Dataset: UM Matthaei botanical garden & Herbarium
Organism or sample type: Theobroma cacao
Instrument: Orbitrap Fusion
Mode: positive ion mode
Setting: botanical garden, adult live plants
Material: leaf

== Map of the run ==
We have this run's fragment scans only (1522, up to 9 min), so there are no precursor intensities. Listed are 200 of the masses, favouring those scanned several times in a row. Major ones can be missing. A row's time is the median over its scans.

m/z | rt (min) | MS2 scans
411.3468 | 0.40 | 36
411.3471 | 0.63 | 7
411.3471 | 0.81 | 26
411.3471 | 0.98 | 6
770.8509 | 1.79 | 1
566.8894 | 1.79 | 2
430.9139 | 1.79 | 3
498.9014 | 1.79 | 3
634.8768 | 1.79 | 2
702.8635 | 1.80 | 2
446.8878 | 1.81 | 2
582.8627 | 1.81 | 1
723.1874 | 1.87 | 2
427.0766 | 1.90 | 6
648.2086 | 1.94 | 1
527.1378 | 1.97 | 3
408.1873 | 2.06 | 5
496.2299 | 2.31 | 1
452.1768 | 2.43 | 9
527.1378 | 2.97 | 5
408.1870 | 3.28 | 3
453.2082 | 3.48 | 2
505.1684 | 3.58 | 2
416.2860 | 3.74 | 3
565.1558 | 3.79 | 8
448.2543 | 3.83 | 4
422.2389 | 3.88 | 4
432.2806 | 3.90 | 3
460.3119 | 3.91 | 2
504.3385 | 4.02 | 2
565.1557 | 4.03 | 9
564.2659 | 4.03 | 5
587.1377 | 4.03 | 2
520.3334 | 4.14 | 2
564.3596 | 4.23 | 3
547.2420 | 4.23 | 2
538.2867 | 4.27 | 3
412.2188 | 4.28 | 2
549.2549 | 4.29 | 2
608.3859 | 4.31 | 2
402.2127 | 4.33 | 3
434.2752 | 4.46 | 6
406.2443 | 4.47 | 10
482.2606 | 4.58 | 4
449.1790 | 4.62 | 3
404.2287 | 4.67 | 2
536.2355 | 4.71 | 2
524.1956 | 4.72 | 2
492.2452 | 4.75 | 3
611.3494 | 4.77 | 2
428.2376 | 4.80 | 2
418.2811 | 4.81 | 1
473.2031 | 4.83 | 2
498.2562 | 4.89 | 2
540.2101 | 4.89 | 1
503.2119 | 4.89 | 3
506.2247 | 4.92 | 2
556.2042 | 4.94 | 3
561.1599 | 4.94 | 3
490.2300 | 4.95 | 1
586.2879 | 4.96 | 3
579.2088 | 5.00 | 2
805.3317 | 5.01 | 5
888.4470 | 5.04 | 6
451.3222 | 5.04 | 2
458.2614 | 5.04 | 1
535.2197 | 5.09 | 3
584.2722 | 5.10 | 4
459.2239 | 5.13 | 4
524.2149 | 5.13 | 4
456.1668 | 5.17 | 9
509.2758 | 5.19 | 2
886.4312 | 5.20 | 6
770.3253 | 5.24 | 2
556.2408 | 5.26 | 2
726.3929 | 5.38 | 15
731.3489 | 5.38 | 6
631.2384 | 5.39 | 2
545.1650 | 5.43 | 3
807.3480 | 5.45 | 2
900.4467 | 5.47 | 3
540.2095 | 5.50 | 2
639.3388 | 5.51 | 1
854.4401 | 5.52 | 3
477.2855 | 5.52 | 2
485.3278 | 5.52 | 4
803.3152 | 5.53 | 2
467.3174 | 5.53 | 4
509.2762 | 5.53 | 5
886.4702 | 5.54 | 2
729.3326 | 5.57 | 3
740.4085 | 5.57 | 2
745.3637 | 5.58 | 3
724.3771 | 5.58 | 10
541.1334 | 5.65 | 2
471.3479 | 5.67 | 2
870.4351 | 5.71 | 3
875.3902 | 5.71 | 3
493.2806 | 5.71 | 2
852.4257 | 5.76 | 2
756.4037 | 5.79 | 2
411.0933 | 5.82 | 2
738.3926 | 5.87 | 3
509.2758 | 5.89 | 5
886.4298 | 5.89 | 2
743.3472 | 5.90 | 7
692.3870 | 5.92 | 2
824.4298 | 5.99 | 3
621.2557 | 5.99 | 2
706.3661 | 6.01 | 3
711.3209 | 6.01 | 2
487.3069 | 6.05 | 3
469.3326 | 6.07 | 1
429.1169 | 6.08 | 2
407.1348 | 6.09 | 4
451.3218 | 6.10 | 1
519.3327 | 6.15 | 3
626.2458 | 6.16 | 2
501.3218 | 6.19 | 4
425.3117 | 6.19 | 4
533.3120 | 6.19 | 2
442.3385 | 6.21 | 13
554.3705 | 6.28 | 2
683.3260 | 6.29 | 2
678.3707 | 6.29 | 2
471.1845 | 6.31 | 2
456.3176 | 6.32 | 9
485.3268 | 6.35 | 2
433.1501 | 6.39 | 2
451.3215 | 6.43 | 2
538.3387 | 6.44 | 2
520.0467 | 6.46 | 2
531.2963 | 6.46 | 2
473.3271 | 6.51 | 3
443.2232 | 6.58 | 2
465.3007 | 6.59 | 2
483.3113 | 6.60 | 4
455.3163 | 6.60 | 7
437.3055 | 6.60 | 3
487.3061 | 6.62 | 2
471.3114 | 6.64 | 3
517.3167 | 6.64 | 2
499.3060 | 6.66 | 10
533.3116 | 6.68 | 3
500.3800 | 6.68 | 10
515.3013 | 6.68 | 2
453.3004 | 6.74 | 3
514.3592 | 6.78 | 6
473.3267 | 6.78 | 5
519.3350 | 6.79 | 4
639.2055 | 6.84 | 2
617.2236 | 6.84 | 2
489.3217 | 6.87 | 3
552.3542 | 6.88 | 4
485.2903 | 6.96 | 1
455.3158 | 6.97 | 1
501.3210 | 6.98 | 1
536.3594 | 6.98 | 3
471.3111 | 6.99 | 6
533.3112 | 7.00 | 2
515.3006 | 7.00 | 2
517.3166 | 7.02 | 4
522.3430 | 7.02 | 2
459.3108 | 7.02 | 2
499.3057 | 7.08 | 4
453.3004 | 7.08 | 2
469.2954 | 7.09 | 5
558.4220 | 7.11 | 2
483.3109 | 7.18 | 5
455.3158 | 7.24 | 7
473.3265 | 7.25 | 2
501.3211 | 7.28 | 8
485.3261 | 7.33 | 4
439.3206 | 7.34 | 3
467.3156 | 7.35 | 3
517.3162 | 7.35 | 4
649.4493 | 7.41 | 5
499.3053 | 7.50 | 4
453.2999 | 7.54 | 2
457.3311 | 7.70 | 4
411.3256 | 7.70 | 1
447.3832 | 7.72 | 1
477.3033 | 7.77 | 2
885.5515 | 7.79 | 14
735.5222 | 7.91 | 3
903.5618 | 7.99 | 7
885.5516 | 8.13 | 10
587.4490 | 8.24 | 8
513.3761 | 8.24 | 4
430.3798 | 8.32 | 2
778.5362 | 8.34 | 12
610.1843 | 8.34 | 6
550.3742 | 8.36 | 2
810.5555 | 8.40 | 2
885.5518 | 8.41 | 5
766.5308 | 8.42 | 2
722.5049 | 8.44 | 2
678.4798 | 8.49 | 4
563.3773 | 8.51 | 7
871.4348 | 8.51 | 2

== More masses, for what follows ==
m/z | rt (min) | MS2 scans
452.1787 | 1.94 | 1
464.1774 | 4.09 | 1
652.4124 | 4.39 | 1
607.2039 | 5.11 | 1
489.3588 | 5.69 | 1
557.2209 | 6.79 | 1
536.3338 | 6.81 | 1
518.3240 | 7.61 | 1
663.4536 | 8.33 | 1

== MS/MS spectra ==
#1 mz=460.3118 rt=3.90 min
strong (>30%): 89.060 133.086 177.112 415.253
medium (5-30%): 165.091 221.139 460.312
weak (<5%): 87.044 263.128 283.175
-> [M+NH4]+ of C20H42O10; best candidate, uncertain: PEG-10EO, CCOCCOCCOCCOCCOCCOCCOCCOCCOCCO. Estimated probability 0.54. Likely class: Organooxygen compounds.
Fragment ions:
  87.044 C4H7O2+
  89.060 C4H9O2+
  133.086 C6H13O3+
  165.091 C10H13O2+
  177.112 C8H17O4+
  221.139 C10H21O5+
  415.253 C18H39O10+ (C2H7N lost)
  460.312 C20H46NO10+ precursor
Candidates for C20H42O10 [M+NH4]+, with the chance of each:
  PEG-10EO, CCOCCOCCOCCOCCOCCOCCOCCOCCOCCO: 0.54
  not listed: 0.46

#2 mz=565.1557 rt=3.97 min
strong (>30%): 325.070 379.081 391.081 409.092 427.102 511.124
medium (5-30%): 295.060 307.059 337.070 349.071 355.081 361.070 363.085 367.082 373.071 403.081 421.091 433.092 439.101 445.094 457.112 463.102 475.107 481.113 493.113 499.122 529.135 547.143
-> C26H28O14, seen as [M+H]+. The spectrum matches Isoschaftoside, O=c1cc(-c2ccc(O)cc2)oc2c(C3OC(CO)C(O)C(O)C3O)c(O)c(C3OCC(O)C(O)C3O)c(O)c12 (MSI level 2). The spectrum does not separate it from Schaftoside (O=c1cc(-c2ccc(O)cc2)oc2c(C3OCC(O)C(O)C3O)c(O)c(C3OC(CO)C(O)C(O)C3O)c(O)c12).
Fragment ions:
  295.060 C17H11O5+
  325.070 C18H13O6+
  337.070 C19H13O6+
  355.081 C19H15O7+
  367.082 C20H15O7+
  403.081 C23H15O7+
  427.102 C22H19O9+
  433.092 C24H17O8+
  463.102 C25H19O9+
  475.107 C19H23O14+ (C7H6 lost)
  481.113 C25H21O10+
  493.113 C26H21O10+
  511.124 C26H23O11+ (3 H2O lost)
  529.135 C26H25O12+ (2 H2O lost)

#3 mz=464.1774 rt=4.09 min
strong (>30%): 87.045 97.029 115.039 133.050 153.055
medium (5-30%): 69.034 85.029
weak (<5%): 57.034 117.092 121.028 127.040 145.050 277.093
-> Level 3: C19H26O12 | [M+NH4]+ | Gaultherin or isomer | COC(=O)c1ccccc1OC1OC(COC2OCC(O)C(O)C2O)C(O)C(O)C1O.
Fragment ions:
  57.034 C3H5O+
  69.034 C4H5O+
  85.029 C4H5O2+
  87.045 C4H7O2+
  97.029 C5H5O2+
  115.039 C5H7O3+
  121.028 C7H5O2+
  127.040 C6H7O3+
  133.050 C5H9O4+
  145.050 C6H9O4+
  153.055 C8H9O3+

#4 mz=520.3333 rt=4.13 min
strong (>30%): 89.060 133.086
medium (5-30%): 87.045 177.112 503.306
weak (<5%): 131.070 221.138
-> undecaethylene glycol, C22H46O12, [M+NH4]+, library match (level 2). SMILES O(CCO)CCOCCOCCOCCOCCOCCOCCOCCOCCOCCO.
Fragment ions:
  87.045 C4H7O2+
  89.060 C4H9O2+
  131.070 C6H11O3+
  133.086 C6H13O3+
  177.112 C8H17O4+
  221.138 C10H21O5+
  503.306 C22H47O12+ (NH3 lost)

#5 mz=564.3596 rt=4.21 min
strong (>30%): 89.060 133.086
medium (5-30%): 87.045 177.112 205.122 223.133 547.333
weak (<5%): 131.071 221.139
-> Tentative: dodecaethylene glycol (C24H50O13, [M+NH4]+), OCCOCCOCCOCCOCCOCCOCCOCCOCCOCCOCCOCCO, or a close isomer.
Fragment ions:
  87.045 C4H7O2+
  89.060 C4H9O2+
  131.071 C6H11O3+
  133.086 C6H13O3+
  177.112 C8H17O4+
  221.139 C10H21O5+
  547.333 C24H51O13+ (NH3 lost)

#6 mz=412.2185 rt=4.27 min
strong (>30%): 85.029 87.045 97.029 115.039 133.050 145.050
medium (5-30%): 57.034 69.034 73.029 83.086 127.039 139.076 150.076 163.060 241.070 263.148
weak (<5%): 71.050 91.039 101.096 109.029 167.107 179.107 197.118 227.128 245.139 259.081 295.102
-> [M+NH4]+ of C17H30O10; a weak lead is CC(C)=CCCOC1OC(COC2OCC(O)(CO)C2O)C(O)C(O)C1O or something close to it. Estimated probability 0.52.
Fragment ions:
  57.034 C3H5O+
  69.034 C4H5O+
  73.029 C3H5O2+
  83.086 C6H11+
  85.029 C4H5O2+
  87.045 C4H7O2+
  97.029 C5H5O2+
  115.039 C5H7O3+
  127.039 C6H7O3+
  133.050 C5H9O4+
  139.076 C8H11O2+
  145.050 C6H9O4+
  150.076 C5H12NO4+
  163.060 C6H11O5+
  167.107 C10H15O2+
  263.148 C12H23O6+
  295.102 C11H19O9+

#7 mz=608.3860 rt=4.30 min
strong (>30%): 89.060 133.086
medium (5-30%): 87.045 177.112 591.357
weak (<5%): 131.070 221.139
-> Tentative: HO-PEG13-OH (C26H54O14, [M+NH4]+), OCCOCCOCCOCCOCCOCCOCCOCCOCCOCCOCCOCCOCCO, or a close isomer.
Fragment ions:
  87.045 C4H7O2+
  89.060 C4H9O2+
  133.086 C6H13O3+
  177.112 C8H17O4+
  221.139 C10H21O5+

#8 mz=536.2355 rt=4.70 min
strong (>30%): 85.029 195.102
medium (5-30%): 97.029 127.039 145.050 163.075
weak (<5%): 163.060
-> [M+NH4]+ of C23H34O13; a weak lead is C=CCc1cc(OC)c(OC2OC(COC3OC(CO)C(O)C(O)C3O)C(O)C(O)C2O)c(OC)c1 or something close to it. Estimated probability 0.52.
Fragment ions:
  85.029 C4H5O2+
  97.029 C5H5O2+
  127.039 C6H7O3+
  145.050 C6H9O4+
  163.060 C6H11O5+
  163.075 C10H11O2+
  195.102 C11H15O3+
Candidates for C23H34O13 [M+NH4]+, with the chance of each:
  C=CCc1cc(OC)c(OC2OC(COC3OC(CO)C(O)C(O)C3O)C(O)C(O)C2O)c(OC)c1: 0.23
  not listed: 0.77

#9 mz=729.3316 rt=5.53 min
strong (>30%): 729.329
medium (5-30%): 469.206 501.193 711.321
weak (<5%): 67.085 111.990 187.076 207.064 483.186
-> A weak lead: MGDG 24:4;O6, C33H54O16, [M+Na]+. Another ion of the same compound would help confirm this. Estimated probability 0.54.
Fragment ions:
  187.076 C12H11O2+
  207.064 C11H11O4+
  483.186 C23H31O11+
  501.193 C21H34NaO12+
  711.321 C33H52NaO15+ (H2O lost)
  729.329 C33H54NaO16+ precursor

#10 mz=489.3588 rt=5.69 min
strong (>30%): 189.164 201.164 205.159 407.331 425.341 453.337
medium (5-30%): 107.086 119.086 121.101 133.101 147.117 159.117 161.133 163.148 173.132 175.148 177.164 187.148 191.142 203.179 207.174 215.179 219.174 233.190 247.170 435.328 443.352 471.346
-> C30H48O5, [M+H]+: euscaphic acid or an isomer (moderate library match). CC1CCC2(C(=O)O)CCC3(C)C(=CCC4C5(C)CC(O)C(O)C(C)(C)C5CCC43C)C2C1(C)O Could also be arjunic acid (CC1(C)CCC2(C(=O)O)CCC3(C)C(=CCC4C5(C)CC(O)C(O)C(C)(C)C5CCC43C)C2C1O).
Fragment ions:
  107.086 C8H11+
  119.086 C9H11+
  121.101 C9H13+
  133.101 C10H13+
  147.117 C11H15+
  159.117 C12H15+
  161.133 C12H17+
  173.132 C13H17+
  175.148 C13H19+
  177.164 C13H21+
  187.148 C14H19+
  189.164 C14H21+
  201.164 C15H21+
  205.159 C14H21O+
  207.174 C14H23O+
  219.174 C15H23O+
  407.331 C29H43O+
  425.341 C29H45O2+ (CH2O2 + H2O lost)
  443.352 C29H47O3+ (CH2O2 lost)
  453.337 C30H45O3+ (2 H2O lost)

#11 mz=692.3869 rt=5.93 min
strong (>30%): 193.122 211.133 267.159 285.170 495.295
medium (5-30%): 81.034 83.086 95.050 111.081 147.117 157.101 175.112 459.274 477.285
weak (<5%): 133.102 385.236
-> Probably MGDG 24:4;O4, C33H54O14, as [M+NH4]+. Estimated probability 0.80.
Fragment ions:
  81.034 C5H5O+
  83.086 C6H11+
  95.050 C6H7O+
  111.081 C7H11O+
  147.117 C11H15+
  157.101 C12H13+
  175.112 C12H15O+
  193.122 C12H17O2+
  211.133 C12H19O3+
  267.159 C15H23O4+
  285.170 C15H25O5+
  495.295 C27H43O8+

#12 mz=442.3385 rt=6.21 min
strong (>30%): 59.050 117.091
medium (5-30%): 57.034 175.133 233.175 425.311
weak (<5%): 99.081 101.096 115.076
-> [M+NH4]+ of C21H44O8, probably PPG (7), CC(O)COC(C)COC(C)COC(C)COC(C)COC(C)COC(C)CO. Estimated probability 0.86.
Fragment ions:
  57.034 C3H5O+
  59.050 C3H7O+
  115.076 C6H11O2+
  117.091 C6H13O2+
  175.133 C9H19O3+
  233.175 C12H25O4+
  425.311 C21H45O8+ (NH3 lost)
Candidates for C21H44O8 [M+NH4]+, with the chance of each:
  PPG (7), CC(O)COC(C)COC(C)COC(C)COC(C)COC(C)COC(C)CO: 0.86
  CC(O)COCC(C)OCC(C)OCC(C)OCC(C)OCC(C)OCC(C)O: 0.03
  not listed: 0.11

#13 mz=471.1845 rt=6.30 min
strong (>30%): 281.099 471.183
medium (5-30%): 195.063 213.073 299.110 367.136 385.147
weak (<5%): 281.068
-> [M+Na]+ of C20H32O11, probably CC(O)CC(=O)OC(C)CC(=O)OC(C)CC(=O)OC(C)CC(=O)OC(C)CC(=O)O. Estimated probability 0.78. Likely class: Carboxylic acids and derivatives.
Fragment ions:
  195.063 C8H12NaO4+
  213.073 C8H14NaO5+
  281.099 C12H18NaO6+
  299.110 C12H20NaO7+
  367.136 C16H24NaO8+
  385.147 C16H26NaO9+ (C4H6O2 lost)
  471.183 C20H32NaO11+ precursor
Candidates for C20H32O11 [M+Na]+, with the chance of each:
  CC(O)CC(=O)OC(C)CC(=O)OC(C)CC(=O)OC(C)CC(=O)OC(C)CC(=O)O: 0.78
  not listed: 0.22

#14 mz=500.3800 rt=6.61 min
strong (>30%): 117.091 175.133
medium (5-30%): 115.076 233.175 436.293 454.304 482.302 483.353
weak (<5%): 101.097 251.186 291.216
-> [M+NH4]+ of C24H50O9, probably PPG (8), CC(O)COC(C)COC(C)COC(C)COC(C)COC(C)COC(C)COC(C)CO. Estimated probability 0.76. Likely class: Organooxygen compounds.
Fragment ions:
  115.076 C6H11O2+
  117.091 C6H13O2+
  175.133 C9H19O3+
  233.175 C12H25O4+
  483.353 C24H51O9+ (NH3 lost)
Candidates for C24H50O9 [M+NH4]+, with the chance of each:
  PPG (8), CC(O)COC(C)COC(C)COC(C)COC(C)COC(C)COC(C)COC(C)CO: 0.76
  OCCCOCCCOCCCOCCCOCCCOCCCOCCCOCCCO: 0.05
  CC(O)COC(C)COC(C)COC(C)COCC(C)OCC(C)OCC(C)OCC(C)O: 0.04
  not listed: 0.15

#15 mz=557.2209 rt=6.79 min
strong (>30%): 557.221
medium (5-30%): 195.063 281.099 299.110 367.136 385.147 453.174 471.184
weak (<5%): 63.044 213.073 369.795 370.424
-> [M+Na]+ of C24H38O13, probably CC(O)CC(=O)OC(C)CC(=O)OC(C)CC(=O)OC(C)CC(=O)OC(C)CC(=O)OC(C)CC(=O)O. Estimated probability 0.79. Likely class: Carboxylic acids and derivatives.
Fragment ions:
  63.044 C2H7O2+
  195.063 C8H12NaO4+
  213.073 C8H14NaO5+
  281.099 C12H18NaO6+
  299.110 C12H20NaO7+
  367.136 C16H24NaO8+
  385.147 C16H26NaO9+
  453.174 C20H30NaO10+
  471.184 C20H32NaO11+ (C4H6O2 lost)
  557.221 C24H38NaO13+ precursor
Candidates for C24H38O13 [M+Na]+, with the chance of each:
  CC(O)CC(=O)OC(C)CC(=O)OC(C)CC(=O)OC(C)CC(=O)OC(C)CC(=O)OC(C)CC(=O)O: 0.79
  not listed: 0.21

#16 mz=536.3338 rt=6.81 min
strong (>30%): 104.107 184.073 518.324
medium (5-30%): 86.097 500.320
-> A weak lead: LPC 18:2;O, C26H50NO8P, [M+H]+. Estimated probability 0.95.
Fragment ions:
  86.097 C5H12N+
  104.107 C5H14NO+
  184.073 C5H15NO4P+
  518.324 C26H49NO7P+ (H2O lost)

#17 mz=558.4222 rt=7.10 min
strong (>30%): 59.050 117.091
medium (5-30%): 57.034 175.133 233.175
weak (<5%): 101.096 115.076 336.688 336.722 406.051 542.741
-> C27H56O10, seen as [M+NH4]+; assigned to PPG (9), CC(O)COC(C)COC(C)COC(C)COC(C)COC(C)COC(C)COC(C)COC(C)CO. Estimated probability 0.96.
Fragment ions:
  57.034 C3H5O+
  59.050 C3H7O+
  101.096 C6H13O+
  115.076 C6H11O2+
  117.091 C6H13O2+
  175.133 C9H19O3+
  233.175 C12H25O4+
Candidates for C27H56O10 [M+NH4]+, with the chance of each:
  PPG (9), CC(O)COC(C)COC(C)COC(C)COC(C)COC(C)COC(C)COC(C)COC(C)CO: 0.96
  not listed: 0.04

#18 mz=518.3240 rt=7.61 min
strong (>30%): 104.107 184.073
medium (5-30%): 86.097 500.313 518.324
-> Fragments are those of a lysophosphatidylcholine. Mass fits LPC 18:3, C26H48NO7P, as [M+H]+. Double-bond position and branching are not determined.
Fragment ions:
  86.097 C5H12N+
  104.107 C5H14NO+
  184.073 C5H15NO4P+
  500.313 C26H47NO6P+ (H2O lost)
  518.324 C26H49NO7P+ precursor

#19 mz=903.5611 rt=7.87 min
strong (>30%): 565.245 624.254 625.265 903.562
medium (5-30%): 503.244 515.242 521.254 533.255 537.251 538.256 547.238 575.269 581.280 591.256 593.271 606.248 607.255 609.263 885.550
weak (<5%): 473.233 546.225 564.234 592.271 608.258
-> [M+H]+ of C55H74N4O7; a weak lead is C=Cc1c(C)c2cc3nc(c4c5nc(cc6[nH]c(cc1[nH]2)c(C)c6CC)C(C)=C5C(=O)OC4(O)C(=O)OC)C(CCC(=O)OCC=C(C)CCCC(C)CCCC(C)CCCC(C)C)C3C or something close to it. Estimated probability 0.60.
Fragment ions:
  537.251 C32H33N4O4+
  538.256 C29H36N3O7+
  565.245 C33H33N4O5+
  575.269 C37H37NO5+•
  607.255 C35H35N4O6+
  625.265 C35H37N4O7+
  903.562 C55H75N4O7+ precursor

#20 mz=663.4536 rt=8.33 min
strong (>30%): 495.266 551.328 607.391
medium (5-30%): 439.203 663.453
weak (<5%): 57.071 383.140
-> Tris(2,4-di-tert-butylphenyl)phosphate, C42H63O4P, [M+H]+, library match (level 2). SMILES CC(C)(C)c1ccc(OP(=O)(Oc2ccc(C(C)(C)C)cc2C(C)(C)C)Oc2ccc(C(C)(C)C)cc2C(C)(C)C)c(C(C)(C)C)c1.
Fragment ions:
  383.140 C22H24O4P+
  439.203 C26H32O4P+
  495.266 C30H40O4P+
  551.328 C34H48O4P+
  607.391 C38H56O4P+ (C4H8 lost)
  663.453 C42H64O4P+ precursor

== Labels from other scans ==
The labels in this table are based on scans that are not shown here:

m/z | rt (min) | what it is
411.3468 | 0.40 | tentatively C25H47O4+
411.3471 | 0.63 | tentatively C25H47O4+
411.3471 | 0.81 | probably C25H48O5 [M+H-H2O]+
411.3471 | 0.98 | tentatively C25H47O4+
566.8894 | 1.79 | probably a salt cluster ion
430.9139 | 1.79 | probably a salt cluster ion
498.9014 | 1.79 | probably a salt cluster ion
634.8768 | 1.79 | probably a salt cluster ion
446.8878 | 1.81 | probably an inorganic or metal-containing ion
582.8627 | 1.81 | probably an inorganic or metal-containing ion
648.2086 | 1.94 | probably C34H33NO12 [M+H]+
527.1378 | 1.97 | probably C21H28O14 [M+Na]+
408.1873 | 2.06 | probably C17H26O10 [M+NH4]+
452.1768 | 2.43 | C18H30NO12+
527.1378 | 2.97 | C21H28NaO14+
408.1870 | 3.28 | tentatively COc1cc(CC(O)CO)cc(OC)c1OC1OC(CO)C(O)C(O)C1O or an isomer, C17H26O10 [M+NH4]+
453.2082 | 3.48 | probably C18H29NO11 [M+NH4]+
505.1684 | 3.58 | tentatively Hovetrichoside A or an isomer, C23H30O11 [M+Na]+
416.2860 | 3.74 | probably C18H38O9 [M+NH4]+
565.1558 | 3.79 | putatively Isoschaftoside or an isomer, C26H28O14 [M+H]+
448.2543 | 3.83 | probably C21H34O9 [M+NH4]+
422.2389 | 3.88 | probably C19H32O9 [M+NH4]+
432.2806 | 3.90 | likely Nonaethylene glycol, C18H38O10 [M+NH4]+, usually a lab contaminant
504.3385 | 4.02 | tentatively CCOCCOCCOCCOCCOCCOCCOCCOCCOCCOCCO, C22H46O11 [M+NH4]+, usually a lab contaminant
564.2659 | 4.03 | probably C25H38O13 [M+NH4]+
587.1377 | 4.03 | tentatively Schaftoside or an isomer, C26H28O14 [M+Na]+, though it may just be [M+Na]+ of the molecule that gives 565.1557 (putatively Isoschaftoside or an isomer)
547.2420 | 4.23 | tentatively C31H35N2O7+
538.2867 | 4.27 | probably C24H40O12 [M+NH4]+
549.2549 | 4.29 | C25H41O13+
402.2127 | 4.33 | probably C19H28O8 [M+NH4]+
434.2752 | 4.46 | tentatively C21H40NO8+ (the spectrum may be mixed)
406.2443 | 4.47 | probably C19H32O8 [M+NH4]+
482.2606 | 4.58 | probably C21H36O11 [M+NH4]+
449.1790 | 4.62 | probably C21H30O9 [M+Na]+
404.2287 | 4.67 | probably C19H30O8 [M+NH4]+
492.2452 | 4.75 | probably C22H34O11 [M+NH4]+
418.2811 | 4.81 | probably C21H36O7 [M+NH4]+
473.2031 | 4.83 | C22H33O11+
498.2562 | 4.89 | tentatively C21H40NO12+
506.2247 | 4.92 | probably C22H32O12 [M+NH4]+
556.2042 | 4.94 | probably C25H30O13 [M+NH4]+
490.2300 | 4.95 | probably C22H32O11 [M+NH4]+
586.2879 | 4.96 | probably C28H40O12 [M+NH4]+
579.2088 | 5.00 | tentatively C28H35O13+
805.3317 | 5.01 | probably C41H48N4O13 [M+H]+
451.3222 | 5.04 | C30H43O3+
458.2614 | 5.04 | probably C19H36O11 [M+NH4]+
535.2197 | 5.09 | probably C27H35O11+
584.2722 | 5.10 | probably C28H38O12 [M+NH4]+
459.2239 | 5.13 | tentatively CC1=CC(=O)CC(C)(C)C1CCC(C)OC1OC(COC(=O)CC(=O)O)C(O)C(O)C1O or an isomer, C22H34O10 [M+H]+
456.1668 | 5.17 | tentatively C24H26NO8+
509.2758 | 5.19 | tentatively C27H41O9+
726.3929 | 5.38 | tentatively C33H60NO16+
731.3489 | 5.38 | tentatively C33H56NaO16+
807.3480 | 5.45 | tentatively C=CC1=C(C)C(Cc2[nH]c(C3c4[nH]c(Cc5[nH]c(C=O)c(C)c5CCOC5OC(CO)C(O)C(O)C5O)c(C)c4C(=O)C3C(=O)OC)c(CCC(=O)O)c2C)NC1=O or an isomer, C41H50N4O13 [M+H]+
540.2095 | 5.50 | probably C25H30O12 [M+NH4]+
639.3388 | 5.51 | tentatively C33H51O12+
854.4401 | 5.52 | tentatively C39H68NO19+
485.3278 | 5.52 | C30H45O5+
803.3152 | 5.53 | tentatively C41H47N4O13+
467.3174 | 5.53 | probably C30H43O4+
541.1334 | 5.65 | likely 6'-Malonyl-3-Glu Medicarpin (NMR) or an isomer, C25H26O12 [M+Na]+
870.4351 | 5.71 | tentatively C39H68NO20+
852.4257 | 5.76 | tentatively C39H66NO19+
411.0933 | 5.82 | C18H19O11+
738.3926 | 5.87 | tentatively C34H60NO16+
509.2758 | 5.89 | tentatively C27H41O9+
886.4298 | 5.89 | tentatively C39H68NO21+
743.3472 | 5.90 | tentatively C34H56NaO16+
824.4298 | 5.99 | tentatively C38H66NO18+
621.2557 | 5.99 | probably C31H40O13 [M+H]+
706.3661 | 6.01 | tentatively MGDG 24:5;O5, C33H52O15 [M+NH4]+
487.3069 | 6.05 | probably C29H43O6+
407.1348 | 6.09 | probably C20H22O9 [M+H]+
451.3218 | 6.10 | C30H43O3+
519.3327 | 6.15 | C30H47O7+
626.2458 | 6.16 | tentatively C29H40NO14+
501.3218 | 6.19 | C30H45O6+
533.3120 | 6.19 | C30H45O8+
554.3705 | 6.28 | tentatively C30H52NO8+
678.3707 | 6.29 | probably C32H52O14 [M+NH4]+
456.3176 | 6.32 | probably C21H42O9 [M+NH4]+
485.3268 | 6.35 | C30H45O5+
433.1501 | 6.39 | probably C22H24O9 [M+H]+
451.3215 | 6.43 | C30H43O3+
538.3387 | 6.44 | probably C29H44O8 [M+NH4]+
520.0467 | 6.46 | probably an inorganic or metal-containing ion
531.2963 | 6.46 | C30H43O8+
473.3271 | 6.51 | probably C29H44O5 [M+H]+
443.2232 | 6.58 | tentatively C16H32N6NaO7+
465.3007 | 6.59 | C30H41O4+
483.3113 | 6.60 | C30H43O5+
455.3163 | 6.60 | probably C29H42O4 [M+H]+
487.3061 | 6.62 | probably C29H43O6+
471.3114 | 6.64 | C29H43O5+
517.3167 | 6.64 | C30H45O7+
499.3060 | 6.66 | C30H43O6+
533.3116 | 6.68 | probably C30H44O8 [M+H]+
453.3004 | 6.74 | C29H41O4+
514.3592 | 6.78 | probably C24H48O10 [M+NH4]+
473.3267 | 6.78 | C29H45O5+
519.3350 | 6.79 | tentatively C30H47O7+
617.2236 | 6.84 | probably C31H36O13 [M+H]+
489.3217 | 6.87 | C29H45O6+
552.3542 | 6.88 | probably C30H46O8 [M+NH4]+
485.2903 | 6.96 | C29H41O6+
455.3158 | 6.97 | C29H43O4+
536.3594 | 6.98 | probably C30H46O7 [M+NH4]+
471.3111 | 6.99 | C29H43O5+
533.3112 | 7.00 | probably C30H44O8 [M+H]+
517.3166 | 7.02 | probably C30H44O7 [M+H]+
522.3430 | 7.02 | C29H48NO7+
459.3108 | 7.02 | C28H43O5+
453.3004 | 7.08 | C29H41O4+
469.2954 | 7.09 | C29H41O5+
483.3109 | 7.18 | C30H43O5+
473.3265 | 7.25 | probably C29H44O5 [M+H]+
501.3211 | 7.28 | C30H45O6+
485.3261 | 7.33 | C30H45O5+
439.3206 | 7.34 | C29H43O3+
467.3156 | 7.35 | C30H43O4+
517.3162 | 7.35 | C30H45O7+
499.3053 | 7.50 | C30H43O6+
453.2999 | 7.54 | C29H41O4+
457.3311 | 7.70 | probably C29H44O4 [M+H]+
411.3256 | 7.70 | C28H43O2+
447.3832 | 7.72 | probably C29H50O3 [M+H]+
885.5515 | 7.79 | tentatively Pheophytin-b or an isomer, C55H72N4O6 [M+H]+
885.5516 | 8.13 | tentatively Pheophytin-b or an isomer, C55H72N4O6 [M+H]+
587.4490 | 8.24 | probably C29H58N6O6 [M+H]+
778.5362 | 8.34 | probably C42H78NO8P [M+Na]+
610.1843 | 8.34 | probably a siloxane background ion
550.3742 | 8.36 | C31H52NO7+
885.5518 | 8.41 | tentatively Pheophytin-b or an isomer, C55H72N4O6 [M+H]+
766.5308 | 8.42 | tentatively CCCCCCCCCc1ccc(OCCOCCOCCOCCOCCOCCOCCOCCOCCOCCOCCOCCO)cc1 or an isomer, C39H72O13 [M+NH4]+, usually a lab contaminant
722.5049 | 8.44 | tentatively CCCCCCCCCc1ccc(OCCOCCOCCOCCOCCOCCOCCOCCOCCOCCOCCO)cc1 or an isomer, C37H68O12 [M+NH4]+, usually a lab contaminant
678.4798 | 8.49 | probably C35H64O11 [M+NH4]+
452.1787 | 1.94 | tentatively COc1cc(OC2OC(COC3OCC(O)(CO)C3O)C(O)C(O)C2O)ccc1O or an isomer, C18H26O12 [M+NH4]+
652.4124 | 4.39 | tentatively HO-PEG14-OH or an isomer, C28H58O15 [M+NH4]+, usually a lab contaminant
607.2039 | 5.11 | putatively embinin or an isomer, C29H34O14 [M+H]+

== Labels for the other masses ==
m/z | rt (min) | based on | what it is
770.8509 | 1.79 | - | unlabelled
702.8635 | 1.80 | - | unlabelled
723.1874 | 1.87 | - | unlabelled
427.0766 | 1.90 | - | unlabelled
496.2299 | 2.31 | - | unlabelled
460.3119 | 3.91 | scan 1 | tentatively PEG-10EO, C20H42O10 [M+NH4]+, usually a lab contaminant
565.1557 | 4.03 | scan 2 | putatively Isoschaftoside or an isomer, C26H28O14 [M+H]+
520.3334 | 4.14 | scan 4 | putatively undecaethylene glycol, C22H46O12 [M+NH4]+, usually a lab contaminant
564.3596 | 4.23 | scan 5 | tentatively dodecaethylene glycol or an isomer, C24H50O13 [M+NH4]+, usually a lab contaminant
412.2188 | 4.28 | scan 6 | tentatively CC(C)=CCCOC1OC(COC2OCC(O)(CO)C2O)C(O)C(O)C1O or an isomer, C17H30O10 [M+NH4]+
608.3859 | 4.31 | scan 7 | tentatively HO-PEG13-OH or an isomer, C26H54O14 [M+NH4]+, usually a lab contaminant
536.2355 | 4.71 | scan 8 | tentatively C=CCc1cc(OC)c(OC2OC(COC3OC(CO)C(O)C(O)C3O)C(O)C(O)C2O)c(OC)c1 or an isomer, C23H34O13 [M+NH4]+
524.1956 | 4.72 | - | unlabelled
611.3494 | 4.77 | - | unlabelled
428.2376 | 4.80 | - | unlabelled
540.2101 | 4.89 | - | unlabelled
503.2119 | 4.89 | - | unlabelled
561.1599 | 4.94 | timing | probably [M+Na]+ of the molecule that gives 556.2042 (C25H30O13)
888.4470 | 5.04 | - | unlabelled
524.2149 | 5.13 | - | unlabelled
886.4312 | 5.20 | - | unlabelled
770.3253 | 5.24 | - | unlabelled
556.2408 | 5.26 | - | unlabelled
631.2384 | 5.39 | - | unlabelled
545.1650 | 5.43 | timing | probably [M+Na]+ of the molecule that gives 540.2095 (C25H30O12)
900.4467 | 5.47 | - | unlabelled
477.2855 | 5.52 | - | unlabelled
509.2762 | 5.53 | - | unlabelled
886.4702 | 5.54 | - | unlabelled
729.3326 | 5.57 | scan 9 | tentatively MGDG 24:4;O6, C33H54O16 [M+Na]+
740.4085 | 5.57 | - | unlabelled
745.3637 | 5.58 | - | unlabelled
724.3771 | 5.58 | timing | probably [M+NH4]+ of the molecule that gives 729.3326 (tentatively MGDG 24:4;O6)
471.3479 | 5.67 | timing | probably [M+H-H2O]+ of the molecule that gives 489.3588 (tentatively euscaphic acid or an isomer)
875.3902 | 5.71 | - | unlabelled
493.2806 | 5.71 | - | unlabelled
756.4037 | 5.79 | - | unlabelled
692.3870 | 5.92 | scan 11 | likely MGDG 24:4;O4, C33H54O14 [M+NH4]+
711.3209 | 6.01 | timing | probably [M+Na]+ of the molecule that gives 706.3661 (tentatively MGDG 24:5;O5)
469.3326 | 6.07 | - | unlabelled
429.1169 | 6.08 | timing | probably [M+Na]+ of the molecule that gives 407.1348 (C20H22O9)
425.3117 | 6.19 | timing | probably [M+H]+ of the molecule that gives 442.3385 (likely PPG (7)), usually a lab contaminant
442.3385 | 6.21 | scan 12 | likely PPG (7), C21H44O8 [M+NH4]+, usually a lab contaminant
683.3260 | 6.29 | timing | probably [M+Na]+ of the molecule that gives 678.3707 (C32H52O14)
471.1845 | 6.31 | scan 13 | likely CC(O)CC(=O)OC(C)CC(=O)OC(C)CC(=O)OC(C)CC(=O)OC(C)CC(=O)O, C20H32O11 [M+Na]+
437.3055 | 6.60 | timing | probably [M+H-H2O]+ of the molecule that gives 455.3163 (C29H42O4)
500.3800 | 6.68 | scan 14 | likely PPG (8), C24H50O9 [M+NH4]+, usually a lab contaminant
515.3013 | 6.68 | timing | probably [M+H-H2O]+ of the molecule that gives 533.3116 (C30H44O8)
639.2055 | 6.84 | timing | probably [M+Na]+ of the molecule that gives 617.2236 (C31H36O13)
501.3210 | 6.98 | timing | probably [M+H-H2O]+ of the molecule that gives 536.3594 (C30H46O7)
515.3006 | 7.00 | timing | probably [M+H-H2O]+ of the molecule that gives 533.3112 (C30H44O8)
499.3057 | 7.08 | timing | probably [M+H-H2O]+ of the molecule that gives 517.3166 (C30H44O7)
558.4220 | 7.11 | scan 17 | PPG (9), C27H56O10 [M+NH4]+, usually a lab contaminant
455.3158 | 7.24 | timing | probably [M+H-H2O]+ of the molecule that gives 473.3265 (C29H44O5)
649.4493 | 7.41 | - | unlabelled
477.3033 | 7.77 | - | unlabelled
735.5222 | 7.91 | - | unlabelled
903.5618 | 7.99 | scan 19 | tentatively C=Cc1c(C)c2cc3nc(c4c5nc(cc6[nH]c(cc1[nH]2)c(C)c6CC)C(C)=C5C(=O)OC4(O)C(=O)OC)C(CCC(=O)OCC=C(C)CCCC(C)CCCC(C)CCCC(C)C)C3C or an isomer, C55H74N4O7 [M+H]+
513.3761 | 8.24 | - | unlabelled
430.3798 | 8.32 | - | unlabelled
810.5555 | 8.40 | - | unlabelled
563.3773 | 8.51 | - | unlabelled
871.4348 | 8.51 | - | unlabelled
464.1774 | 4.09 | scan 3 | tentatively Gaultherin or an isomer, C19H26O12 [M+NH4]+
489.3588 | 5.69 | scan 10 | tentatively euscaphic acid or an isomer, C30H48O5 [M+H]+
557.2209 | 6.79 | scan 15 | likely CC(O)CC(=O)OC(C)CC(=O)OC(C)CC(=O)OC(C)CC(=O)OC(C)CC(=O)OC(C)CC(=O)O, C24H38O13 [M+Na]+, usually a lab contaminant
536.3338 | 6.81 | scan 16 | tentatively LPC 18:2;O, C26H50NO8P [M+H]+
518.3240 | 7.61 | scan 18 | LPC 18:3, C26H48NO7P [M+H]+
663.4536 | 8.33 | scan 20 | putatively Tris(2,4-di-tert-butylphenyl)phosphate, C42H63O4P [M+H]+, usually a lab contaminant

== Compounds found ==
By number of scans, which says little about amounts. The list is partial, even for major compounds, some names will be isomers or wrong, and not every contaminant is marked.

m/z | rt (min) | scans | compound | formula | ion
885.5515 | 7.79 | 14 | tentatively Pheophytin-b or an isomer | C55H72N4O6 | [M+H]+
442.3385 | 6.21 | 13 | likely PPG (7), usually a lab contaminant | C21H44O8 | [M+NH4]+
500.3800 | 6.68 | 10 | likely PPG (8), usually a lab contaminant | C24H50O9 | [M+NH4]+
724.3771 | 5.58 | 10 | tentatively MGDG 24:4;O6 | C33H54O16 | probably [M+NH4]+
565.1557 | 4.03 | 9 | putatively Isoschaftoside or an isomer | C26H28O14 | [M+H]+
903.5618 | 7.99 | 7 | tentatively C=Cc1c(C)c2cc3nc(c4c5nc(cc6[nH]c(cc1[nH]2)c(C)c6CC)C(C)=C5C(=O)OC4(O)C(=O)OC)C(CCC(=O)OCC=C(C)CCCC(C)CCCC(C)CCCC(C)C)C3C or an isomer | C55H74N4O7 | [M+H]+
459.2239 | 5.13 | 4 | tentatively CC1=CC(=O)CC(C)(C)C1CCC(C)OC1OC(COC(=O)CC(=O)O)C(O)C(O)C1O or an isomer | C22H34O10 | [M+H]+
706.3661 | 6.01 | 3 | tentatively MGDG 24:5;O5 | C33H52O15 | [M+NH4]+
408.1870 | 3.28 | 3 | tentatively COc1cc(CC(O)CO)cc(OC)c1OC1OC(CO)C(O)C(O)C1O or an isomer | C17H26O10 | [M+NH4]+
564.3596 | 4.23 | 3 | tentatively dodecaethylene glycol or an isomer, usually a lab contaminant | C24H50O13 | [M+NH4]+
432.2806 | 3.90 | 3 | likely Nonaethylene glycol, usually a lab contaminant | C18H38O10 | [M+NH4]+
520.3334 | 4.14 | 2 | putatively undecaethylene glycol, usually a lab contaminant | C22H46O12 | [M+NH4]+
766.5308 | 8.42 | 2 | tentatively CCCCCCCCCc1ccc(OCCOCCOCCOCCOCCOCCOCCOCCOCCOCCOCCOCCO)cc1 or an isomer, usually a lab contaminant | C39H72O13 | [M+NH4]+
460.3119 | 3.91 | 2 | tentatively PEG-10EO, usually a lab contaminant | C20H42O10 | [M+NH4]+
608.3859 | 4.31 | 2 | tentatively HO-PEG13-OH or an isomer, usually a lab contaminant | C26H54O14 | [M+NH4]+
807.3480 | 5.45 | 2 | tentatively C=CC1=C(C)C(Cc2[nH]c(C3c4[nH]c(Cc5[nH]c(C=O)c(C)c5CCOC5OC(CO)C(O)C(O)C5O)c(C)c4C(=O)C3C(=O)OC)c(CCC(=O)O)c2C)NC1=O or an isomer | C41H50N4O13 | [M+H]+
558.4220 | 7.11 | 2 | PPG (9), usually a lab contaminant | C27H56O10 | [M+NH4]+
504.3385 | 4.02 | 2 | tentatively CCOCCOCCOCCOCCOCCOCCOCCOCCOCCOCCO, usually a lab contaminant | C22H46O11 | [M+NH4]+
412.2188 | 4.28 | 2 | tentatively CC(C)=CCCOC1OC(COC2OCC(O)(CO)C2O)C(O)C(O)C1O or an isomer | C17H30O10 | [M+NH4]+
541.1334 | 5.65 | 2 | likely 6'-Malonyl-3-Glu Medicarpin (NMR) or an isomer | C25H26O12 | [M+Na]+
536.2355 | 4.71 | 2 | tentatively C=CCc1cc(OC)c(OC2OC(COC3OC(CO)C(O)C(O)C3O)C(O)C(O)C2O)c(OC)c1 or an isomer | C23H34O13 | [M+NH4]+
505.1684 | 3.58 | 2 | tentatively Hovetrichoside A or an isomer | C23H30O11 | [M+Na]+
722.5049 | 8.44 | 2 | tentatively CCCCCCCCCc1ccc(OCCOCCOCCOCCOCCOCCOCCOCCOCCOCCOCCO)cc1 or an isomer, usually a lab contaminant | C37H68O12 | [M+NH4]+
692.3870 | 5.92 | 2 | likely MGDG 24:4;O4 | C33H54O14 | [M+NH4]+
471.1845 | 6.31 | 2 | likely CC(O)CC(=O)OC(C)CC(=O)OC(C)CC(=O)OC(C)CC(=O)OC(C)CC(=O)O | C20H32O11 | [M+Na]+
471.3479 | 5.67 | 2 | tentatively euscaphic acid or an isomer | C30H48O5 | probably [M+H-H2O]+
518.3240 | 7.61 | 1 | LPC 18:3 | C26H48NO7P | [M+H]+
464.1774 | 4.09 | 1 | tentatively Gaultherin or an isomer | C19H26O12 | [M+NH4]+
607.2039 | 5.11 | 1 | putatively embinin or an isomer | C29H34O14 | [M+H]+
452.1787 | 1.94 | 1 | tentatively COc1cc(OC2OC(COC3OCC(O)(CO)C3O)C(O)C(O)C2O)ccc1O or an isomer | C18H26O12 | [M+NH4]+
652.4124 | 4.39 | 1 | tentatively HO-PEG14-OH or an isomer, usually a lab contaminant | C28H58O15 | [M+NH4]+
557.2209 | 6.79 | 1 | likely CC(O)CC(=O)OC(C)CC(=O)OC(C)CC(=O)OC(C)CC(=O)OC(C)CC(=O)OC(C)CC(=O)O, usually a lab contaminant | C24H38O13 | [M+Na]+
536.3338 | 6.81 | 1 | tentatively LPC 18:2;O | C26H50NO8P | [M+H]+
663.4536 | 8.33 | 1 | putatively Tris(2,4-di-tert-butylphenyl)phosphate, usually a lab contaminant | C42H63O4P | [M+H]+